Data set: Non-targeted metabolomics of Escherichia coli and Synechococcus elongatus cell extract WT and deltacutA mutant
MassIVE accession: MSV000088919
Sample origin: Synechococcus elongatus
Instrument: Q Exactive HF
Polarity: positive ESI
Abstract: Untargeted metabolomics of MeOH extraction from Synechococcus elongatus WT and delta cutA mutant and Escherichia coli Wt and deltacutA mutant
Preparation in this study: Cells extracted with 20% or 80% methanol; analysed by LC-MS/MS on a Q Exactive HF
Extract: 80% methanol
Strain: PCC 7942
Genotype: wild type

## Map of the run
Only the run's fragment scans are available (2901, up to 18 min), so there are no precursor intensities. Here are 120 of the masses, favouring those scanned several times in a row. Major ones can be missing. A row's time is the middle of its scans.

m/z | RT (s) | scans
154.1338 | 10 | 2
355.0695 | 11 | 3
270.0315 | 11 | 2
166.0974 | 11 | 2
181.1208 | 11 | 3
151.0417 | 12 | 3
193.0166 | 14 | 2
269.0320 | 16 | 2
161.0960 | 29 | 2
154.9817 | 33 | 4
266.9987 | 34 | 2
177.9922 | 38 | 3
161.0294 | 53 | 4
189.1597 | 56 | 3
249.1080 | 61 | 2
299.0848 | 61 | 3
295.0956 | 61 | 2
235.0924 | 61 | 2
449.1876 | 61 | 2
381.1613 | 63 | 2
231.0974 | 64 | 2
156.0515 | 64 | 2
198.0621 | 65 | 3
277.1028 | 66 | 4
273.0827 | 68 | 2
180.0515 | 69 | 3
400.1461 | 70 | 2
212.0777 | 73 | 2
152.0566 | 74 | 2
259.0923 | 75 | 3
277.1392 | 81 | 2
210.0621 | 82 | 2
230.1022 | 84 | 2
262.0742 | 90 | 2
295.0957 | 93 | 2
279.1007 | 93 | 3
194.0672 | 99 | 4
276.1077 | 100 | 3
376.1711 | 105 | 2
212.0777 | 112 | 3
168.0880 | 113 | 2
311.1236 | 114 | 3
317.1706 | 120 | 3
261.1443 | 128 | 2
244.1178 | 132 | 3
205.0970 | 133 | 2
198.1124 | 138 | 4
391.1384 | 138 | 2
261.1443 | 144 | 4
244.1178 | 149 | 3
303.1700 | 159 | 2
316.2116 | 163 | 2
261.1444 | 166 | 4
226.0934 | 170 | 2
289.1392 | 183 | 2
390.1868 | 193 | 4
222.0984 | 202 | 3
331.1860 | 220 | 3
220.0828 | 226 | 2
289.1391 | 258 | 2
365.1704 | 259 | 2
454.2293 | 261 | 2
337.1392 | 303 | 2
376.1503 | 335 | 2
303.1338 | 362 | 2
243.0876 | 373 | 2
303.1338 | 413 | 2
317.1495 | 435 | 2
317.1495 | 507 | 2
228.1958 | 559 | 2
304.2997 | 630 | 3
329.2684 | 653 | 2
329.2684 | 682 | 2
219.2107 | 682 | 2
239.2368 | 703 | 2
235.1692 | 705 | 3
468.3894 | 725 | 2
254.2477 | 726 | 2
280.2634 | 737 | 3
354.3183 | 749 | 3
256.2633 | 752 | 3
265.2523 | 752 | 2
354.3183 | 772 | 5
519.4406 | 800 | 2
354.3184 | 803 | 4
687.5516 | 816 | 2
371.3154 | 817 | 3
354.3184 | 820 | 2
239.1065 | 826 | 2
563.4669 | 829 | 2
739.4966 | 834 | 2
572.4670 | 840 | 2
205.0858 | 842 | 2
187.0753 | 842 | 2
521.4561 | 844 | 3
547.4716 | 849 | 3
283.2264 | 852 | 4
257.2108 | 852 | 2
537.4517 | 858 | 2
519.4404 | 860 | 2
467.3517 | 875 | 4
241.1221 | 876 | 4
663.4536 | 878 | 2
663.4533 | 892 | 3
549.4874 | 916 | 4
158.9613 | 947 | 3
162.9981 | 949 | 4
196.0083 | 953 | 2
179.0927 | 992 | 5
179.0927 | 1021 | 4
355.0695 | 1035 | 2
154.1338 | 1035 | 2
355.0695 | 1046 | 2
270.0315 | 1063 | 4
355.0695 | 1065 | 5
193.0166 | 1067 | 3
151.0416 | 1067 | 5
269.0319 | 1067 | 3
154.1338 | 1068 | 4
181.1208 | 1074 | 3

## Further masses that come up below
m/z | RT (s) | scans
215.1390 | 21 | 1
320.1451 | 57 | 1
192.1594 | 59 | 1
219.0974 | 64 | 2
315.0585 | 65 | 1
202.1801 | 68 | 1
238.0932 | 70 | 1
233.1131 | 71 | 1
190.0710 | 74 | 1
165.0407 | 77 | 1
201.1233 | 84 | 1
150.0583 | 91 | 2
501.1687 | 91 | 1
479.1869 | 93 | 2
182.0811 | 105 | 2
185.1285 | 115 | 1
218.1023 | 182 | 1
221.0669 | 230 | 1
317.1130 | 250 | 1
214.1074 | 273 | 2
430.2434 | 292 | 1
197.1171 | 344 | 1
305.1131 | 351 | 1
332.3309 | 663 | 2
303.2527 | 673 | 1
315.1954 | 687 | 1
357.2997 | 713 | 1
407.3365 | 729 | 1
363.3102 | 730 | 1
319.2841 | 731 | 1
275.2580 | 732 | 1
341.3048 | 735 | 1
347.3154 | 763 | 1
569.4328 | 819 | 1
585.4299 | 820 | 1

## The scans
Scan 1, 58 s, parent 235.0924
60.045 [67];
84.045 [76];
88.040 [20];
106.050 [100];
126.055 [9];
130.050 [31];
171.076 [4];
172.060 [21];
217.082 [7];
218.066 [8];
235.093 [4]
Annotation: Likely NC(CCC(=O)NC(CO)C(=O)O)C(=O)O (C8H14N2O6, [M+H]+).
Fragment ions: m/z 60.045 C2H6NO+; m/z 84.045 C4H6NO+; m/z 88.040 C3H6NO2+; m/z 106.050 C3H8NO3+; m/z 126.055 C6H8NO2+; m/z 130.050 C5H8NO3+; m/z 171.076 C7H11N2O3+; m/z 172.060 C7H10NO4+; m/z 217.082 C8H13N2O5+; m/z 218.066 C8H12NO6+; m/z 235.093 C8H15N2O6+ (precursor)
Structure candidates for C8H14N2O6 [M+H]+, most likely first: NC(CCC(=O)NC(CO)C(=O)O)C(=O)O (77%); not listed (23%)

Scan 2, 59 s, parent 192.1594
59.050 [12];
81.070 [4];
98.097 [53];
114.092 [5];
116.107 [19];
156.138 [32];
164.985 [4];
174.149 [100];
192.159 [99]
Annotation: Neutral formula C9H21NO3 ([M+H]+); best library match Triisopropanolamine, SMILES CC(O)CN(CC(C)O)CC(C)O.
Fragment ions: m/z 59.050 C3H7O+; m/z 81.070 C6H9+; m/z 98.097 C6H12N+; m/z 114.092 C6H12NO+; m/z 116.107 C6H14NO+; m/z 156.138 C9H18NO+; m/z 174.149 C9H20NO2+; m/z 192.159 C9H22NO3+ (precursor)

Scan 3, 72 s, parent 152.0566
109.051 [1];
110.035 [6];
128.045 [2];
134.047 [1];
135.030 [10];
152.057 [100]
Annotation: guanine, C5H5N5O, [M+H]+, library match (level 2). SMILES Oc1nc(=N)[nH]c2[nH]cnc12.
Fragment ions: m/z 109.051 C4H5N4+; m/z 110.035 C4H4N3O+; m/z 134.047 C5H4N5+; m/z 135.030 C5H3N4O+; m/z 152.057 C5H6N5O+ (precursor)

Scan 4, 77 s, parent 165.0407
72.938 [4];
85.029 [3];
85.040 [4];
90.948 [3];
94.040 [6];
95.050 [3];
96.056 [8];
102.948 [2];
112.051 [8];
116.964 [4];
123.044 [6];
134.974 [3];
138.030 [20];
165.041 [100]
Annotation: Likely Lumazine, O=c1[nH]c(=O)c2nccnc2[nH]1 (C6H4N4O2, [M+H]+).

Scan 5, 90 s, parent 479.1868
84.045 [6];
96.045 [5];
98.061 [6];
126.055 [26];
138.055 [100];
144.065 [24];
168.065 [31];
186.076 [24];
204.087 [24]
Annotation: [M+H-H2O]+ of C19H32N2O13; probably (NAG)(NAM)-None, CC(=O)NC1C(OC2C(CO)OC(O)C(NC(C)=O)C2OC(C)C(=O)O)OC(CO)C(O)C1O or a near isomer.
Fragment ions: m/z 84.045 C4H6NO+; m/z 96.045 C5H6NO+; m/z 98.061 C5H8NO+; m/z 126.055 C6H8NO2+; m/z 138.055 C7H8NO2+; m/z 144.065 C6H10NO3+; m/z 168.065 C8H10NO3+; m/z 186.076 C8H12NO4+; m/z 204.087 C8H14NO5+
Structure candidates, most likely first: (NAG)(NAM)-None, CC(=O)NC1C(OC2C(CO)OC(O)C(NC(C)=O)C2OC(C)C(=O)O)OC(CO)C(O)C1O as [M+H-H2O]+ (48%); (NAG)(anNAM)-None, CC(=O)NC1C(OC2C3COC(O3)C(NC(C)=O)C2OC(C)C(=O)O)OC(CO)C(O)C1O as [M+H]+ (7%); beta-MurNAc-(1->4)-GlcpNAc, CC(=O)NC1C(O)OC(CO)C(OC2OC(CO)C(O)C(OC(C)C(=O)O)C2NC(C)=O)C1O as [M+H-H2O]+ (7%); CC(=O)NC1C(OC(=O)C(C)OC2C(O)C(CO)OC(O)C2NC(C)=O)OC(CO)C(O)C1O as [M+H-H2O]+ (3%); not listed (35%)

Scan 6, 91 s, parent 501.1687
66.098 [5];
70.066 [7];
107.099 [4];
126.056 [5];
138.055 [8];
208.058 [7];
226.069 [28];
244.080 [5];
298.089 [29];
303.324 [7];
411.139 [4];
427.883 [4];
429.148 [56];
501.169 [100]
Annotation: Likely (NAG)(anNAM)-None, CC(=O)NC1C(OC2C3COC(O3)C(NC(C)=O)C2OC(C)C(=O)O)OC(CO)C(O)C1O (C19H30N2O12, [M+Na]+).
Fragment ions: m/z 70.066 C4H8N+; m/z 126.056 C6H8NO2+; m/z 138.055 C7H8NO2+; m/z 208.058 C8H11NNaO4+; m/z 226.069 C8H13NNaO5+; m/z 244.080 C8H15NNaO6+; m/z 411.139 C16H24N2NaO9+; m/z 429.148 C16H26N2NaO10+; m/z 501.169 C19H30N2NaO12+ (precursor)
Structure candidates for C19H30N2O12 [M+Na]+, most likely first: (NAG)(anNAM)-None, CC(=O)NC1C(OC2C3COC(O3)C(NC(C)=O)C2OC(C)C(=O)O)OC(CO)C(O)C1O (76%); not listed (24%)

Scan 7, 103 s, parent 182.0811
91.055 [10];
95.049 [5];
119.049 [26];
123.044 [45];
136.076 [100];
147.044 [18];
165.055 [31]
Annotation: [M+H]+ of Tyrosine (C9H11NO3); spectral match. NC(Cc1ccc(O)cc1)C(=O)O.
Fragment ions: m/z 91.055 C7H7+; m/z 95.049 C6H7O+; m/z 119.049 C8H7O+; m/z 123.044 C7H7O2+; m/z 136.076 C8H10NO+; m/z 147.044 C9H7O2+; m/z 165.055 C9H9O3+

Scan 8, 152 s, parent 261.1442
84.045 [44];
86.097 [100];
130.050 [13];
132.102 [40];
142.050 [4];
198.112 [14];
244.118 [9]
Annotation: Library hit: gamma-Glutamylleucine; C11H20N2O5; [M+H]+; CC(C)CC(N=C(O)CCC(N)C(=O)O)C(=O)O. Regioisomers cannot be ruled out by MS2.
Fragment ions: m/z 84.045 C4H6NO+; m/z 86.097 C5H12N+; m/z 130.050 C5H8NO3+; m/z 132.102 C6H14NO2+; m/z 142.050 C6H8NO3+; m/z 198.112 C10H16NO3+; m/z 244.118 C11H18NO5+

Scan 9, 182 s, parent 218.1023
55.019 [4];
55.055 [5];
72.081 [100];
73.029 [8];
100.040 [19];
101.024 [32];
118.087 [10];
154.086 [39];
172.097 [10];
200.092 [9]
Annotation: Likely 2-(3-carboxypropanoylamino)-3-methylbutanoic acid, CC(C)C(NC(=O)CCC(=O)O)C(=O)O (C9H15NO5, [M+H]+).
Fragment ions: m/z 55.019 C3H3O+; m/z 55.055 C4H7+; m/z 72.081 C4H10N+ valine immonium; m/z 73.029 C3H5O2+; m/z 100.040 C4H6NO2+; m/z 101.024 C4H5O3+; m/z 118.087 C5H12NO2+; m/z 154.086 C8H12NO2+; m/z 172.097 C8H14NO3+; m/z 200.092 C9H14NO4+
Structure candidates for C9H15NO5 [M+H]+, most likely first: 2-(3-carboxypropanoylamino)-3-methylbutanoic acid, CC(C)C(NC(=O)CCC(=O)O)C(=O)O (73%); not listed (27%)

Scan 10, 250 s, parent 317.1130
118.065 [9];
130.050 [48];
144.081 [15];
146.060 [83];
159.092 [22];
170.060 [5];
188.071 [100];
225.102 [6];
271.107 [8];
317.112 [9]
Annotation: Tentatively O=C(O)CCC(NC(Cc1c[nH]c2ccccc12)C(=O)O)C(=O)O (C16H18N2O6, [M+H-H2O]+). Class: Carboxylic acids and derivatives.
Fragment ions: m/z 118.065 C8H8N+; m/z 130.050 C5H8NO3+; m/z 144.081 C10H10N+; m/z 146.060 C9H8NO+; m/z 159.092 C10H11N2+; m/z 170.060 C11H8NO+; m/z 188.071 C11H10NO2+; m/z 225.102 C14H13N2O+; m/z 317.112 C16H17N2O5+ (precursor)
Structure candidates for C16H18N2O6 [M+H-H2O]+, most likely first: O=C(O)CCC(NC(Cc1c[nH]c2ccccc12)C(=O)O)C(=O)O (54%); O=C(CCC(O)C(=O)O)NC(Cc1c[nH]c2ccccc12)C(=O)O (9%); not listed (37%)

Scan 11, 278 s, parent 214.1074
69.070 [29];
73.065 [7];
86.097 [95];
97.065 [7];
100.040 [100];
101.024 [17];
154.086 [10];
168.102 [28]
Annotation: [M+H-H2O]+ of C10H17NO5; probably 2-(3-carboxypropanoylamino)-3-methylpentanoic acid, CCC(C)C(NC(=O)CCC(=O)O)C(=O)O or a near isomer.
Fragment ions: m/z 69.070 C5H9+; m/z 73.065 C4H9O+; m/z 86.097 C5H12N+; m/z 97.065 C6H9O+; m/z 100.040 C4H6NO2+; m/z 101.024 C4H5O3+; m/z 154.086 C8H12NO2+; m/z 168.102 C9H14NO2+

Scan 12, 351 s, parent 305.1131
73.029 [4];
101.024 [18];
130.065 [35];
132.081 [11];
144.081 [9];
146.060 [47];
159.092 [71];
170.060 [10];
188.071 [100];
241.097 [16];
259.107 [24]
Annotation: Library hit: 2-(3-carboxypropanoylamino)-3-indol-3-ylpropanoic acid; C15H16N2O5; [M+H]+; c12ccccc1[nH]cc2CC(NC(=O)CCC(=O)O)C(=O)O.
Fragment ions: m/z 73.029 C3H5O2+; m/z 101.024 C4H5O3+; m/z 130.065 C9H8N+ indolylmethyl (quinolinium); m/z 132.081 C9H10N+; m/z 144.081 C10H10N+; m/z 146.060 C9H8NO+; m/z 159.092 C10H11N2+ tryptophan immonium; m/z 170.060 C11H8NO+; m/z 188.071 C11H10NO2+; m/z 241.097 C14H13N2O2+

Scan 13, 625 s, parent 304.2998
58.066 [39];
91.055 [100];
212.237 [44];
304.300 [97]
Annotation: Benzododecinium, CCCCCCCCCCCC[N+](C)(C)Cc1ccccc1 or a close isomer (C21H38N, [M]+).
Fragment ions: m/z 58.066 C3H8N+; m/z 91.055 C7H7+; m/z 212.237 C14H30N+; m/z 304.300 C21H38N+ (precursor)

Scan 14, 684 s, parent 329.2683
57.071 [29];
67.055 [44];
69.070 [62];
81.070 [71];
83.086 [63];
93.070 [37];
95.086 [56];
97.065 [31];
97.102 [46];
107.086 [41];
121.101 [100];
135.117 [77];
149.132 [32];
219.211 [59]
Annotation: [M+H]+ of MG 16:1, C19H36O4.
Fragment ions: m/z 57.071 C4H9+; m/z 67.055 C5H7+; m/z 69.070 C5H9+; m/z 81.070 C6H9+; m/z 83.086 C6H11+; m/z 93.070 C7H9+; m/z 95.086 C7H11+; m/z 97.065 C6H9O+; m/z 97.102 C7H13+; m/z 107.086 C8H11+; m/z 121.101 C9H13+; m/z 135.117 C10H15+; m/z 149.132 C11H17+; m/z 219.211 C16H27+

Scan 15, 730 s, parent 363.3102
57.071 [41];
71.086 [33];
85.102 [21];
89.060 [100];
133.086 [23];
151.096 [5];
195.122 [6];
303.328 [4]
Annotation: Level 2: 3,6,9,12-Tetraoxatetracosan-1-ol | C20H42O5 | [M+H]+ | CCCCCCCCCCCCOCCOCCOCCOCCO Branching and double-bond position are not determined by this spectrum.
Fragment ions: m/z 57.071 C4H9+; m/z 71.086 C5H11+; m/z 85.102 C6H13+; m/z 151.096 C6H15O4+; m/z 195.122 C8H19O5+

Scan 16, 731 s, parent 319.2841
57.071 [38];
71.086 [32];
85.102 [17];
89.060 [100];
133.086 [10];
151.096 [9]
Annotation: Putatively Triethylene Glycol Monododecyl Ether (C18H38O4, [M+H]+): C(COCCOCCCCCCCCCCCC)OCCO Chain isomers are possible.
Fragment ions: m/z 57.071 C4H9+; m/z 71.086 C5H11+; m/z 85.102 C6H13+; m/z 151.096 C6H15O4+

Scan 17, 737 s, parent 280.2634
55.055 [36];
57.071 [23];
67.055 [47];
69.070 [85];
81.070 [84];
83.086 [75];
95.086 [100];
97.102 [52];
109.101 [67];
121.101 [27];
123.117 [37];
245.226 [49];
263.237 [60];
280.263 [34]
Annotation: A weak lead: FA 18:2 amide, C18H33NO, [M+H]+.
Fragment ions: m/z 55.055 C4H7+; m/z 57.071 C4H9+; m/z 67.055 C5H7+; m/z 69.070 C5H9+; m/z 81.070 C6H9+; m/z 83.086 C6H11+; m/z 95.086 C7H11+; m/z 97.102 C7H13+; m/z 109.101 C8H13+; m/z 121.101 C9H13+; m/z 123.117 C9H15+; m/z 245.226 C18H29+; m/z 263.237 C18H31O+; m/z 280.263 C18H34NO+ (precursor)

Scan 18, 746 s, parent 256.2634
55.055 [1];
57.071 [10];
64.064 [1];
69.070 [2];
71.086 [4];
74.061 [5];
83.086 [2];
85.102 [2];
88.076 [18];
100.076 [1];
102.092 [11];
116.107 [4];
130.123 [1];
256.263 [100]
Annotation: [M+H]+ of C16H33NO; probably Palmitamide, CCCCCCCCCCCCCCCC(N)=O or a near isomer.
Fragment ions: m/z 55.055 C4H7+; m/z 57.071 C4H9+; m/z 69.070 C5H9+; m/z 71.086 C5H11+; m/z 74.061 C3H8NO+; m/z 83.086 C6H11+; m/z 85.102 C6H13+; m/z 88.076 C4H10NO+; m/z 100.076 C5H10NO+; m/z 102.092 C5H12NO+; m/z 116.107 C6H14NO+; m/z 130.123 C7H16NO+; m/z 256.263 C16H34NO+ (precursor)

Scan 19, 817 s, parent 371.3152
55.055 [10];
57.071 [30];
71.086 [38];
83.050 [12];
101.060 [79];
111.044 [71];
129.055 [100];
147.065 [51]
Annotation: Level 2: Di(2-ethylhexyl) adipate | C22H42O4 | [M+H]+ | CCCCC(CC)COC(=O)CCCCC(=O)OCC(CC)CCCC.
Fragment ions: m/z 55.055 C4H7+; m/z 57.071 C4H9+; m/z 71.086 C5H11+; m/z 83.050 C5H7O+; m/z 101.060 C5H9O2+; m/z 111.044 C6H7O2+; m/z 129.055 C6H9O3+; m/z 147.065 C6H11O4+

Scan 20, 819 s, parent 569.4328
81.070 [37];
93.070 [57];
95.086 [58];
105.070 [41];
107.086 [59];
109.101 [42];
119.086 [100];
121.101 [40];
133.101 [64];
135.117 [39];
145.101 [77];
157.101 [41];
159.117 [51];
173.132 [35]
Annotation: Tentative: Zeaxanthin (C40H56O2, [M+H]+), CC(C=CC=C(C)C=CC1=C(C)CC(O)CC1(C)C)=CC=CC=C(C)C=CC=C(C)C=CC1=C(C)CC(O)CC1(C)C, or a close isomer.
Fragment ions: m/z 93.070 C7H9+; m/z 95.086 C7H11+; m/z 105.070 C8H9+; m/z 107.086 C8H11+; m/z 109.101 C8H13+; m/z 119.086 C9H11+; m/z 121.101 C9H13+; m/z 133.101 C10H13+; m/z 135.117 C10H15+; m/z 145.101 C11H13+; m/z 157.101 C12H13+; m/z 159.117 C12H15+; m/z 173.132 C13H17+

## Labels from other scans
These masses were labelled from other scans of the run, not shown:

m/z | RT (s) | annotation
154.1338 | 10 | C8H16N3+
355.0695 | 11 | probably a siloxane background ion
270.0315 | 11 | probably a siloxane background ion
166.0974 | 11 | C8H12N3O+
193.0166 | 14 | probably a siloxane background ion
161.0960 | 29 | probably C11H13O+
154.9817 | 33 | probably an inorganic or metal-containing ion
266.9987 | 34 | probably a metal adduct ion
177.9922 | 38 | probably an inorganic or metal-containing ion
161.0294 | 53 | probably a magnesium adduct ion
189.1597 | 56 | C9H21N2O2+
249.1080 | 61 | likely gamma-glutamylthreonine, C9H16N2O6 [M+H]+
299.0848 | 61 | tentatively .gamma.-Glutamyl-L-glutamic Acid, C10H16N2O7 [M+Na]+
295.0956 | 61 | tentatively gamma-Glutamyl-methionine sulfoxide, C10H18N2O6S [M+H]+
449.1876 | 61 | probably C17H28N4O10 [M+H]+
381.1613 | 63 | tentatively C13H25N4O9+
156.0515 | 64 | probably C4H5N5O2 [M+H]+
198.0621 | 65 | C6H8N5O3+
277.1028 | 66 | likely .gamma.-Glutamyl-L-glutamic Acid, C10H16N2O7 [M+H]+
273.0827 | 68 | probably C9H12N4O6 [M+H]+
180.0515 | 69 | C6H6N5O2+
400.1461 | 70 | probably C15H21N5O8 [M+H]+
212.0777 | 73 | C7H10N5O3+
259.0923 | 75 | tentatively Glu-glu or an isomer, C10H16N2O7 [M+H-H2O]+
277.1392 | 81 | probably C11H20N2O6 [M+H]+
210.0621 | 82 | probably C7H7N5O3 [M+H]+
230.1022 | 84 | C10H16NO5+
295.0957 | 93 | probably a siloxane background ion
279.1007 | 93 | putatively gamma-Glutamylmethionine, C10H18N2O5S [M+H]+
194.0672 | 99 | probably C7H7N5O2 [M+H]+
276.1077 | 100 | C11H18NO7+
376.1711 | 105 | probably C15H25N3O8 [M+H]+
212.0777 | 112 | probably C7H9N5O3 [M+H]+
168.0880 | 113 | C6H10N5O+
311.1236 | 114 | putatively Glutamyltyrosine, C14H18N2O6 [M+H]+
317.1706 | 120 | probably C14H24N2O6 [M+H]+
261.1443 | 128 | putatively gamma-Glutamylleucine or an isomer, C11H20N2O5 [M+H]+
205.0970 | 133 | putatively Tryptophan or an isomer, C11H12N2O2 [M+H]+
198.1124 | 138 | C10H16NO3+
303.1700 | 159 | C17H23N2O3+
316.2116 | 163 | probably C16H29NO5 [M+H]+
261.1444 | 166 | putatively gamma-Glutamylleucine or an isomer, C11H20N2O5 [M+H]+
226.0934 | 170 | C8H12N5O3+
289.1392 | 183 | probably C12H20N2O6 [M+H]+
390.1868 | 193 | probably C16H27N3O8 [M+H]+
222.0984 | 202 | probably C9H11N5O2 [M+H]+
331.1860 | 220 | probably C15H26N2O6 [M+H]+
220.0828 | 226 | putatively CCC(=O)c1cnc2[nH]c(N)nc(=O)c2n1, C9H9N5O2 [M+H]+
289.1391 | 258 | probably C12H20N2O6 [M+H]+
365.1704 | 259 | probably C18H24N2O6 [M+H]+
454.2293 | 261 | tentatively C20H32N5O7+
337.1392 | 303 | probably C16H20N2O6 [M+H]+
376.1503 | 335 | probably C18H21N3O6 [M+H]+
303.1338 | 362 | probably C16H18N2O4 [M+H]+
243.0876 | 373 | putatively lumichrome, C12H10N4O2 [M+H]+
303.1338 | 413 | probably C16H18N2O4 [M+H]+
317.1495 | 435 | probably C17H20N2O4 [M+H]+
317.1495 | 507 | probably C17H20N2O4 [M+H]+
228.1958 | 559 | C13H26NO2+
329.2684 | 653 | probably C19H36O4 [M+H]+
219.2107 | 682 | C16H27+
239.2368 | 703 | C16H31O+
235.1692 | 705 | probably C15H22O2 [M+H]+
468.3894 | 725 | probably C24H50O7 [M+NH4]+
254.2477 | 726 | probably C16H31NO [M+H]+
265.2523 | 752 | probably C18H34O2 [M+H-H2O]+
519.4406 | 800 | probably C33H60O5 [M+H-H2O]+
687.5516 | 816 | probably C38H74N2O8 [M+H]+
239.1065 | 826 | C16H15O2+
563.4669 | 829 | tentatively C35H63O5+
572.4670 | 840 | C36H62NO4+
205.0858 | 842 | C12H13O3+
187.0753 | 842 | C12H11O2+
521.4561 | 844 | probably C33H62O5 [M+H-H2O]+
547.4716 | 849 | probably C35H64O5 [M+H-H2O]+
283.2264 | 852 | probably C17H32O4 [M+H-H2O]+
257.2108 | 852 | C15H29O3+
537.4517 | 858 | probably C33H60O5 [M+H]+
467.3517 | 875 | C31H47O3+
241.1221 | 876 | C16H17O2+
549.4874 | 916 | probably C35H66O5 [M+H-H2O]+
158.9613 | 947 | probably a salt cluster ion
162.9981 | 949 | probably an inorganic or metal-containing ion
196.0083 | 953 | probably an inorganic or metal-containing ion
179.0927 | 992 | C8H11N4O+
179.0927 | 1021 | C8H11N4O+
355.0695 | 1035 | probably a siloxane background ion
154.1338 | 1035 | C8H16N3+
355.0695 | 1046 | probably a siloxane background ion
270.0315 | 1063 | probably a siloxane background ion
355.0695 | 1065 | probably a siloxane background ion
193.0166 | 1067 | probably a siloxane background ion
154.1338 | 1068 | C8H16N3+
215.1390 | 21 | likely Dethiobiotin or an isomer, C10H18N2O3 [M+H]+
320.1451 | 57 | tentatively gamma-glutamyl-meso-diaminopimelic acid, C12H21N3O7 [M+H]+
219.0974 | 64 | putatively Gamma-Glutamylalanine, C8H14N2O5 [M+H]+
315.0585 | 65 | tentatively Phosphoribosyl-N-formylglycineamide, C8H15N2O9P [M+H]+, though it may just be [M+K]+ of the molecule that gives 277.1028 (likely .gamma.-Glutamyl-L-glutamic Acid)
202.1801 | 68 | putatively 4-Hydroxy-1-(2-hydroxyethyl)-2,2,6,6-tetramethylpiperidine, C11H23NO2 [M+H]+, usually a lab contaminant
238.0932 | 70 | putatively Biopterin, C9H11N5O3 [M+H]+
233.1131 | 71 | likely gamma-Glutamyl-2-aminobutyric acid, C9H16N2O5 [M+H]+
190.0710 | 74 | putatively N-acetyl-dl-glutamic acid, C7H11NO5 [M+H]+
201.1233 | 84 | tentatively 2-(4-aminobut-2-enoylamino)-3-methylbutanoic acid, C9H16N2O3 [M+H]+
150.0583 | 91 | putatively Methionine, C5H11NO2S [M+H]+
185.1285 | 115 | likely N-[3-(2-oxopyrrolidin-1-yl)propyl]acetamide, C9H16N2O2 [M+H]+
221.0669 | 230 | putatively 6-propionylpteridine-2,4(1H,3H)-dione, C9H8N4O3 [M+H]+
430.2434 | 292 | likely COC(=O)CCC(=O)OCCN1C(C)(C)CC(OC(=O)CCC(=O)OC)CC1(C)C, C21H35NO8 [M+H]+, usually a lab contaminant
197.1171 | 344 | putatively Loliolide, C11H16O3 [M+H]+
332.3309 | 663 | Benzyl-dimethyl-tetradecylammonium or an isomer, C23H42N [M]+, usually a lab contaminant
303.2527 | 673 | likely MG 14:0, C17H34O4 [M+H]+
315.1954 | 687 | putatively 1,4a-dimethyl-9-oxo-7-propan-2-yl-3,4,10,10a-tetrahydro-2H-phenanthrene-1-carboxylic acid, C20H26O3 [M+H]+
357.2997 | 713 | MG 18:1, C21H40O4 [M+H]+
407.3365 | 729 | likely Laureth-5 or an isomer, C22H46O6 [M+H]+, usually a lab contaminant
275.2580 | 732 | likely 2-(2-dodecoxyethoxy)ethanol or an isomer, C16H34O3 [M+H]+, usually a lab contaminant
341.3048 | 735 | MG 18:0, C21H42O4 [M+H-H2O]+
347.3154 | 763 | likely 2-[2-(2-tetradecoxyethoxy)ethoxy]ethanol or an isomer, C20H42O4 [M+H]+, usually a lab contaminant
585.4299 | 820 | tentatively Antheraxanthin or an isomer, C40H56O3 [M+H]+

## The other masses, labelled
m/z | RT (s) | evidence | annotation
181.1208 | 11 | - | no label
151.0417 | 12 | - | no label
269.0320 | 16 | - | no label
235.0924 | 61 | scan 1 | likely NC(CCC(=O)NC(CO)C(=O)O)C(=O)O, C8H14N2O6 [M+H]+
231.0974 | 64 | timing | probably [M+H-H2O]+ of the molecule that gives 249.1080 (likely gamma-glutamylthreonine)
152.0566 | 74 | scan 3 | putatively guanine, C5H5N5O [M+H]+
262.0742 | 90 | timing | probably [M+H-NH3]+ of the molecule that gives 279.1007 (putatively gamma-Glutamylmethionine)
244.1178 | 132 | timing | probably [M+H-NH3]+ of the molecule that gives 261.1443 (putatively gamma-Glutamylleucine or an isomer)
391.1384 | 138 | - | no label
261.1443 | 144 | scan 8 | putatively gamma-Glutamylleucine or an isomer, C11H20N2O5 [M+H]+
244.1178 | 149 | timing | probably [M+H-NH3]+ of the molecule that gives 261.1443 (putatively gamma-Glutamylleucine or an isomer)
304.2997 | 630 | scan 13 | Benzododecinium or an isomer, C21H38N [M]+, usually a lab contaminant
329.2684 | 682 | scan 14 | MG 16:1, C19H36O4 [M+H]+
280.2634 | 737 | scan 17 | tentatively FA 18:2 amide, C18H33NO [M+H]+
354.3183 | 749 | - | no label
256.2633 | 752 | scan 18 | likely Palmitamide or an isomer, C16H33NO [M+H]+, usually a lab contaminant
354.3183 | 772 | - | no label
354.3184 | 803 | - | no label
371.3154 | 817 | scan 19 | putatively Di(2-ethylhexyl) adipate, C22H42O4 [M+H]+, usually a lab contaminant
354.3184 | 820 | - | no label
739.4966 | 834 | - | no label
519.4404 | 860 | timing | probably [M+H-H2O]+ of the molecule that gives 537.4517 (C33H60O5)
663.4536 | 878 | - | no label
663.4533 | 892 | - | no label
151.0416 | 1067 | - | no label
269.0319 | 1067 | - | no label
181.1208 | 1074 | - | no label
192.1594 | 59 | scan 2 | putatively Triisopropanolamine, C9H21NO3 [M+H]+, usually a lab contaminant
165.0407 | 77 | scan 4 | likely Lumazine, C6H4N4O2 [M+H]+
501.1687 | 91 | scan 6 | likely (NAG)(anNAM)-None, C19H30N2O12 [M+Na]+
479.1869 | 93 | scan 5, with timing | likely (NAG)(NAM)-None or an isomer, C19H32N2O13 [M+H-H2O]+, though it may just be [M+H]+ of the molecule that gives 501.1687 (likely (NAG)(anNAM)-None)
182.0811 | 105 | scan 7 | putatively Tyrosine, C9H11NO3 [M+H]+
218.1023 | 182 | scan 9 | likely 2-(3-carboxypropanoylamino)-3-methylbutanoic acid, C9H15NO5 [M+H]+
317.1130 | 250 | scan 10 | tentatively O=C(O)CCC(NC(Cc1c[nH]c2ccccc12)C(=O)O)C(=O)O, C16H18N2O6 [M+H-H2O]+
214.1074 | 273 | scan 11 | likely 2-(3-carboxypropanoylamino)-3-methylpentanoic acid or an isomer, C10H17NO5 [M+H-H2O]+
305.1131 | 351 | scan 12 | putatively 2-(3-carboxypropanoylamino)-3-indol-3-ylpropanoic acid, C15H16N2O5 [M+H]+
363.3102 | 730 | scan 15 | putatively 3,6,9,12-Tetraoxatetracosan-1-ol or an isomer, C20H42O5 [M+H]+, usually a lab contaminant
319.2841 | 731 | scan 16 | putatively Triethylene Glycol Monododecyl Ether or an isomer, C18H38O4 [M+H]+, usually a lab contaminant
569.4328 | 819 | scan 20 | tentatively Zeaxanthin or an isomer, C40H56O2 [M+H]+

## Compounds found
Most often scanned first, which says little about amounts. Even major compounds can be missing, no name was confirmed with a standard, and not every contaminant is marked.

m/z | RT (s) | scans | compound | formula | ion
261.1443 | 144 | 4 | putatively gamma-Glutamylleucine or an isomer | C11H20N2O5 | [M+H]+
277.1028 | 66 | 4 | likely .gamma.-Glutamyl-L-glutamic Acid | C10H16N2O7 | [M+H]+
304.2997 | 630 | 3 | Benzododecinium or an isomer, usually a lab contaminant | C21H38N | [M]+
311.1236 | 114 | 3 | putatively Glutamyltyrosine | C14H18N2O6 | [M+H]+
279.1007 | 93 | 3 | putatively gamma-Glutamylmethionine | C10H18N2O5S | [M+H]+
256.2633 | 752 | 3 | likely Palmitamide or an isomer, usually a lab contaminant | C16H33NO | [M+H]+
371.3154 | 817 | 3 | putatively Di(2-ethylhexyl) adipate, usually a lab contaminant | C22H42O4 | [M+H]+
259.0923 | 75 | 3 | tentatively Glu-glu or an isomer | C10H16N2O7 | [M+H-H2O]+
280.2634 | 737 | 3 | tentatively FA 18:2 amide | C18H33NO | [M+H]+
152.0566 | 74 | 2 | putatively guanine | C5H5N5O | [M+H]+
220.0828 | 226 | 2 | putatively CCC(=O)c1cnc2[nH]c(N)nc(=O)c2n1 | C9H9N5O2 | [M+H]+
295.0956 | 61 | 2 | tentatively gamma-Glutamyl-methionine sulfoxide | C10H18N2O6S | [M+H]+
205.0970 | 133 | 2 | putatively Tryptophan or an isomer | C11H12N2O2 | [M+H]+
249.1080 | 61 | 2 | likely gamma-glutamylthreonine | C9H16N2O6 | [M+H]+
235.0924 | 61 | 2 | likely NC(CCC(=O)NC(CO)C(=O)O)C(=O)O | C8H14N2O6 | [M+H]+
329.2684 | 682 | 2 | MG 16:1 | C19H36O4 | [M+H]+
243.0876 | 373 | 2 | putatively lumichrome | C12H10N4O2 | [M+H]+
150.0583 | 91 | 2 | putatively Methionine | C5H11NO2S | [M+H]+
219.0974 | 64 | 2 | putatively Gamma-Glutamylalanine | C8H14N2O5 | [M+H]+
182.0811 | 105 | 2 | putatively Tyrosine | C9H11NO3 | [M+H]+
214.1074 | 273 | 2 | likely 2-(3-carboxypropanoylamino)-3-methylpentanoic acid or an isomer | C10H17NO5 | [M+H-H2O]+
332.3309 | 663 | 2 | Benzyl-dimethyl-tetradecylammonium or an isomer, usually a lab contaminant | C23H42N | [M]+
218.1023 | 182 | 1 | likely 2-(3-carboxypropanoylamino)-3-methylbutanoic acid | C9H15NO5 | [M+H]+
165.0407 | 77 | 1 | likely Lumazine | C6H4N4O2 | [M+H]+
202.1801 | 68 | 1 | putatively 4-Hydroxy-1-(2-hydroxyethyl)-2,2,6,6-tetramethylpiperidine, usually a lab contaminant | C11H23NO2 | [M+H]+
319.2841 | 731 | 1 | putatively Triethylene Glycol Monododecyl Ether or an isomer, usually a lab contaminant | C18H38O4 | [M+H]+
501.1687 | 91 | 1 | likely (NAG)(anNAM)-None | C19H30N2O12 | [M+Na]+
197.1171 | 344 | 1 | putatively Loliolide | C11H16O3 | [M+H]+
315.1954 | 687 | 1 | putatively 1,4a-dimethyl-9-oxo-7-propan-2-yl-3,4,10,10a-tetrahydro-2H-phenanthrene-1-carboxylic acid | C20H26O3 | [M+H]+
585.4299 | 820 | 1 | tentatively Antheraxanthin or an isomer | C40H56O3 | [M+H]+
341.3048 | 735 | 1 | MG 18:0 | C21H42O4 | [M+H-H2O]+
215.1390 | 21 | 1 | likely Dethiobiotin or an isomer | C10H18N2O3 | [M+H]+
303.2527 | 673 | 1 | likely MG 14:0 | C17H34O4 | [M+H]+
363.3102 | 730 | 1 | putatively 3,6,9,12-Tetraoxatetracosan-1-ol or an isomer, usually a lab contaminant | C20H42O5 | [M+H]+
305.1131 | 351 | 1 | putatively 2-(3-carboxypropanoylamino)-3-indol-3-ylpropanoic acid | C15H16N2O5 | [M+H]+
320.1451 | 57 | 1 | tentatively gamma-glutamyl-meso-diaminopimelic acid | C12H21N3O7 | [M+H]+
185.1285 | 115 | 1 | likely N-[3-(2-oxopyrrolidin-1-yl)propyl]acetamide | C9H16N2O2 | [M+H]+
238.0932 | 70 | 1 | putatively Biopterin | C9H11N5O3 | [M+H]+
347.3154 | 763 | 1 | likely 2-[2-(2-tetradecoxyethoxy)ethoxy]ethanol or an isomer, usually a lab contaminant | C20H42O4 | [M+H]+
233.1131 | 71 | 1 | likely gamma-Glutamyl-2-aminobutyric acid | C9H16N2O5 | [M+H]+
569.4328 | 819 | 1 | tentatively Zeaxanthin or an isomer | C40H56O2 | [M+H]+
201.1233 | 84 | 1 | tentatively 2-(4-aminobut-2-enoylamino)-3-methylbutanoic acid | C9H16N2O3 | [M+H]+
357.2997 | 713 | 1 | MG 18:1 | C21H40O4 | [M+H]+
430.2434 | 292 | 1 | likely COC(=O)CCC(=O)OCCN1C(C)(C)CC(OC(=O)CCC(=O)OC)CC1(C)C, usually a lab contaminant | C21H35NO8 | [M+H]+
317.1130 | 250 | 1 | tentatively O=C(O)CCC(NC(Cc1c[nH]c2ccccc12)C(=O)O)C(=O)O | C16H18N2O6 | [M+H-H2O]+
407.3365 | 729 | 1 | likely Laureth-5 or an isomer, usually a lab contaminant | C22H46O6 | [M+H]+
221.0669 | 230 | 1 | putatively 6-propionylpteridine-2,4(1H,3H)-dione | C9H8N4O3 | [M+H]+
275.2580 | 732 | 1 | likely 2-(2-dodecoxyethoxy)ethanol or an isomer, usually a lab contaminant | C16H34O3 | [M+H]+
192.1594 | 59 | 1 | putatively Triisopropanolamine, usually a lab contaminant | C9H21NO3 | [M+H]+
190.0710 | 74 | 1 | putatively N-acetyl-dl-glutamic acid | C7H11NO5 | [M+H]+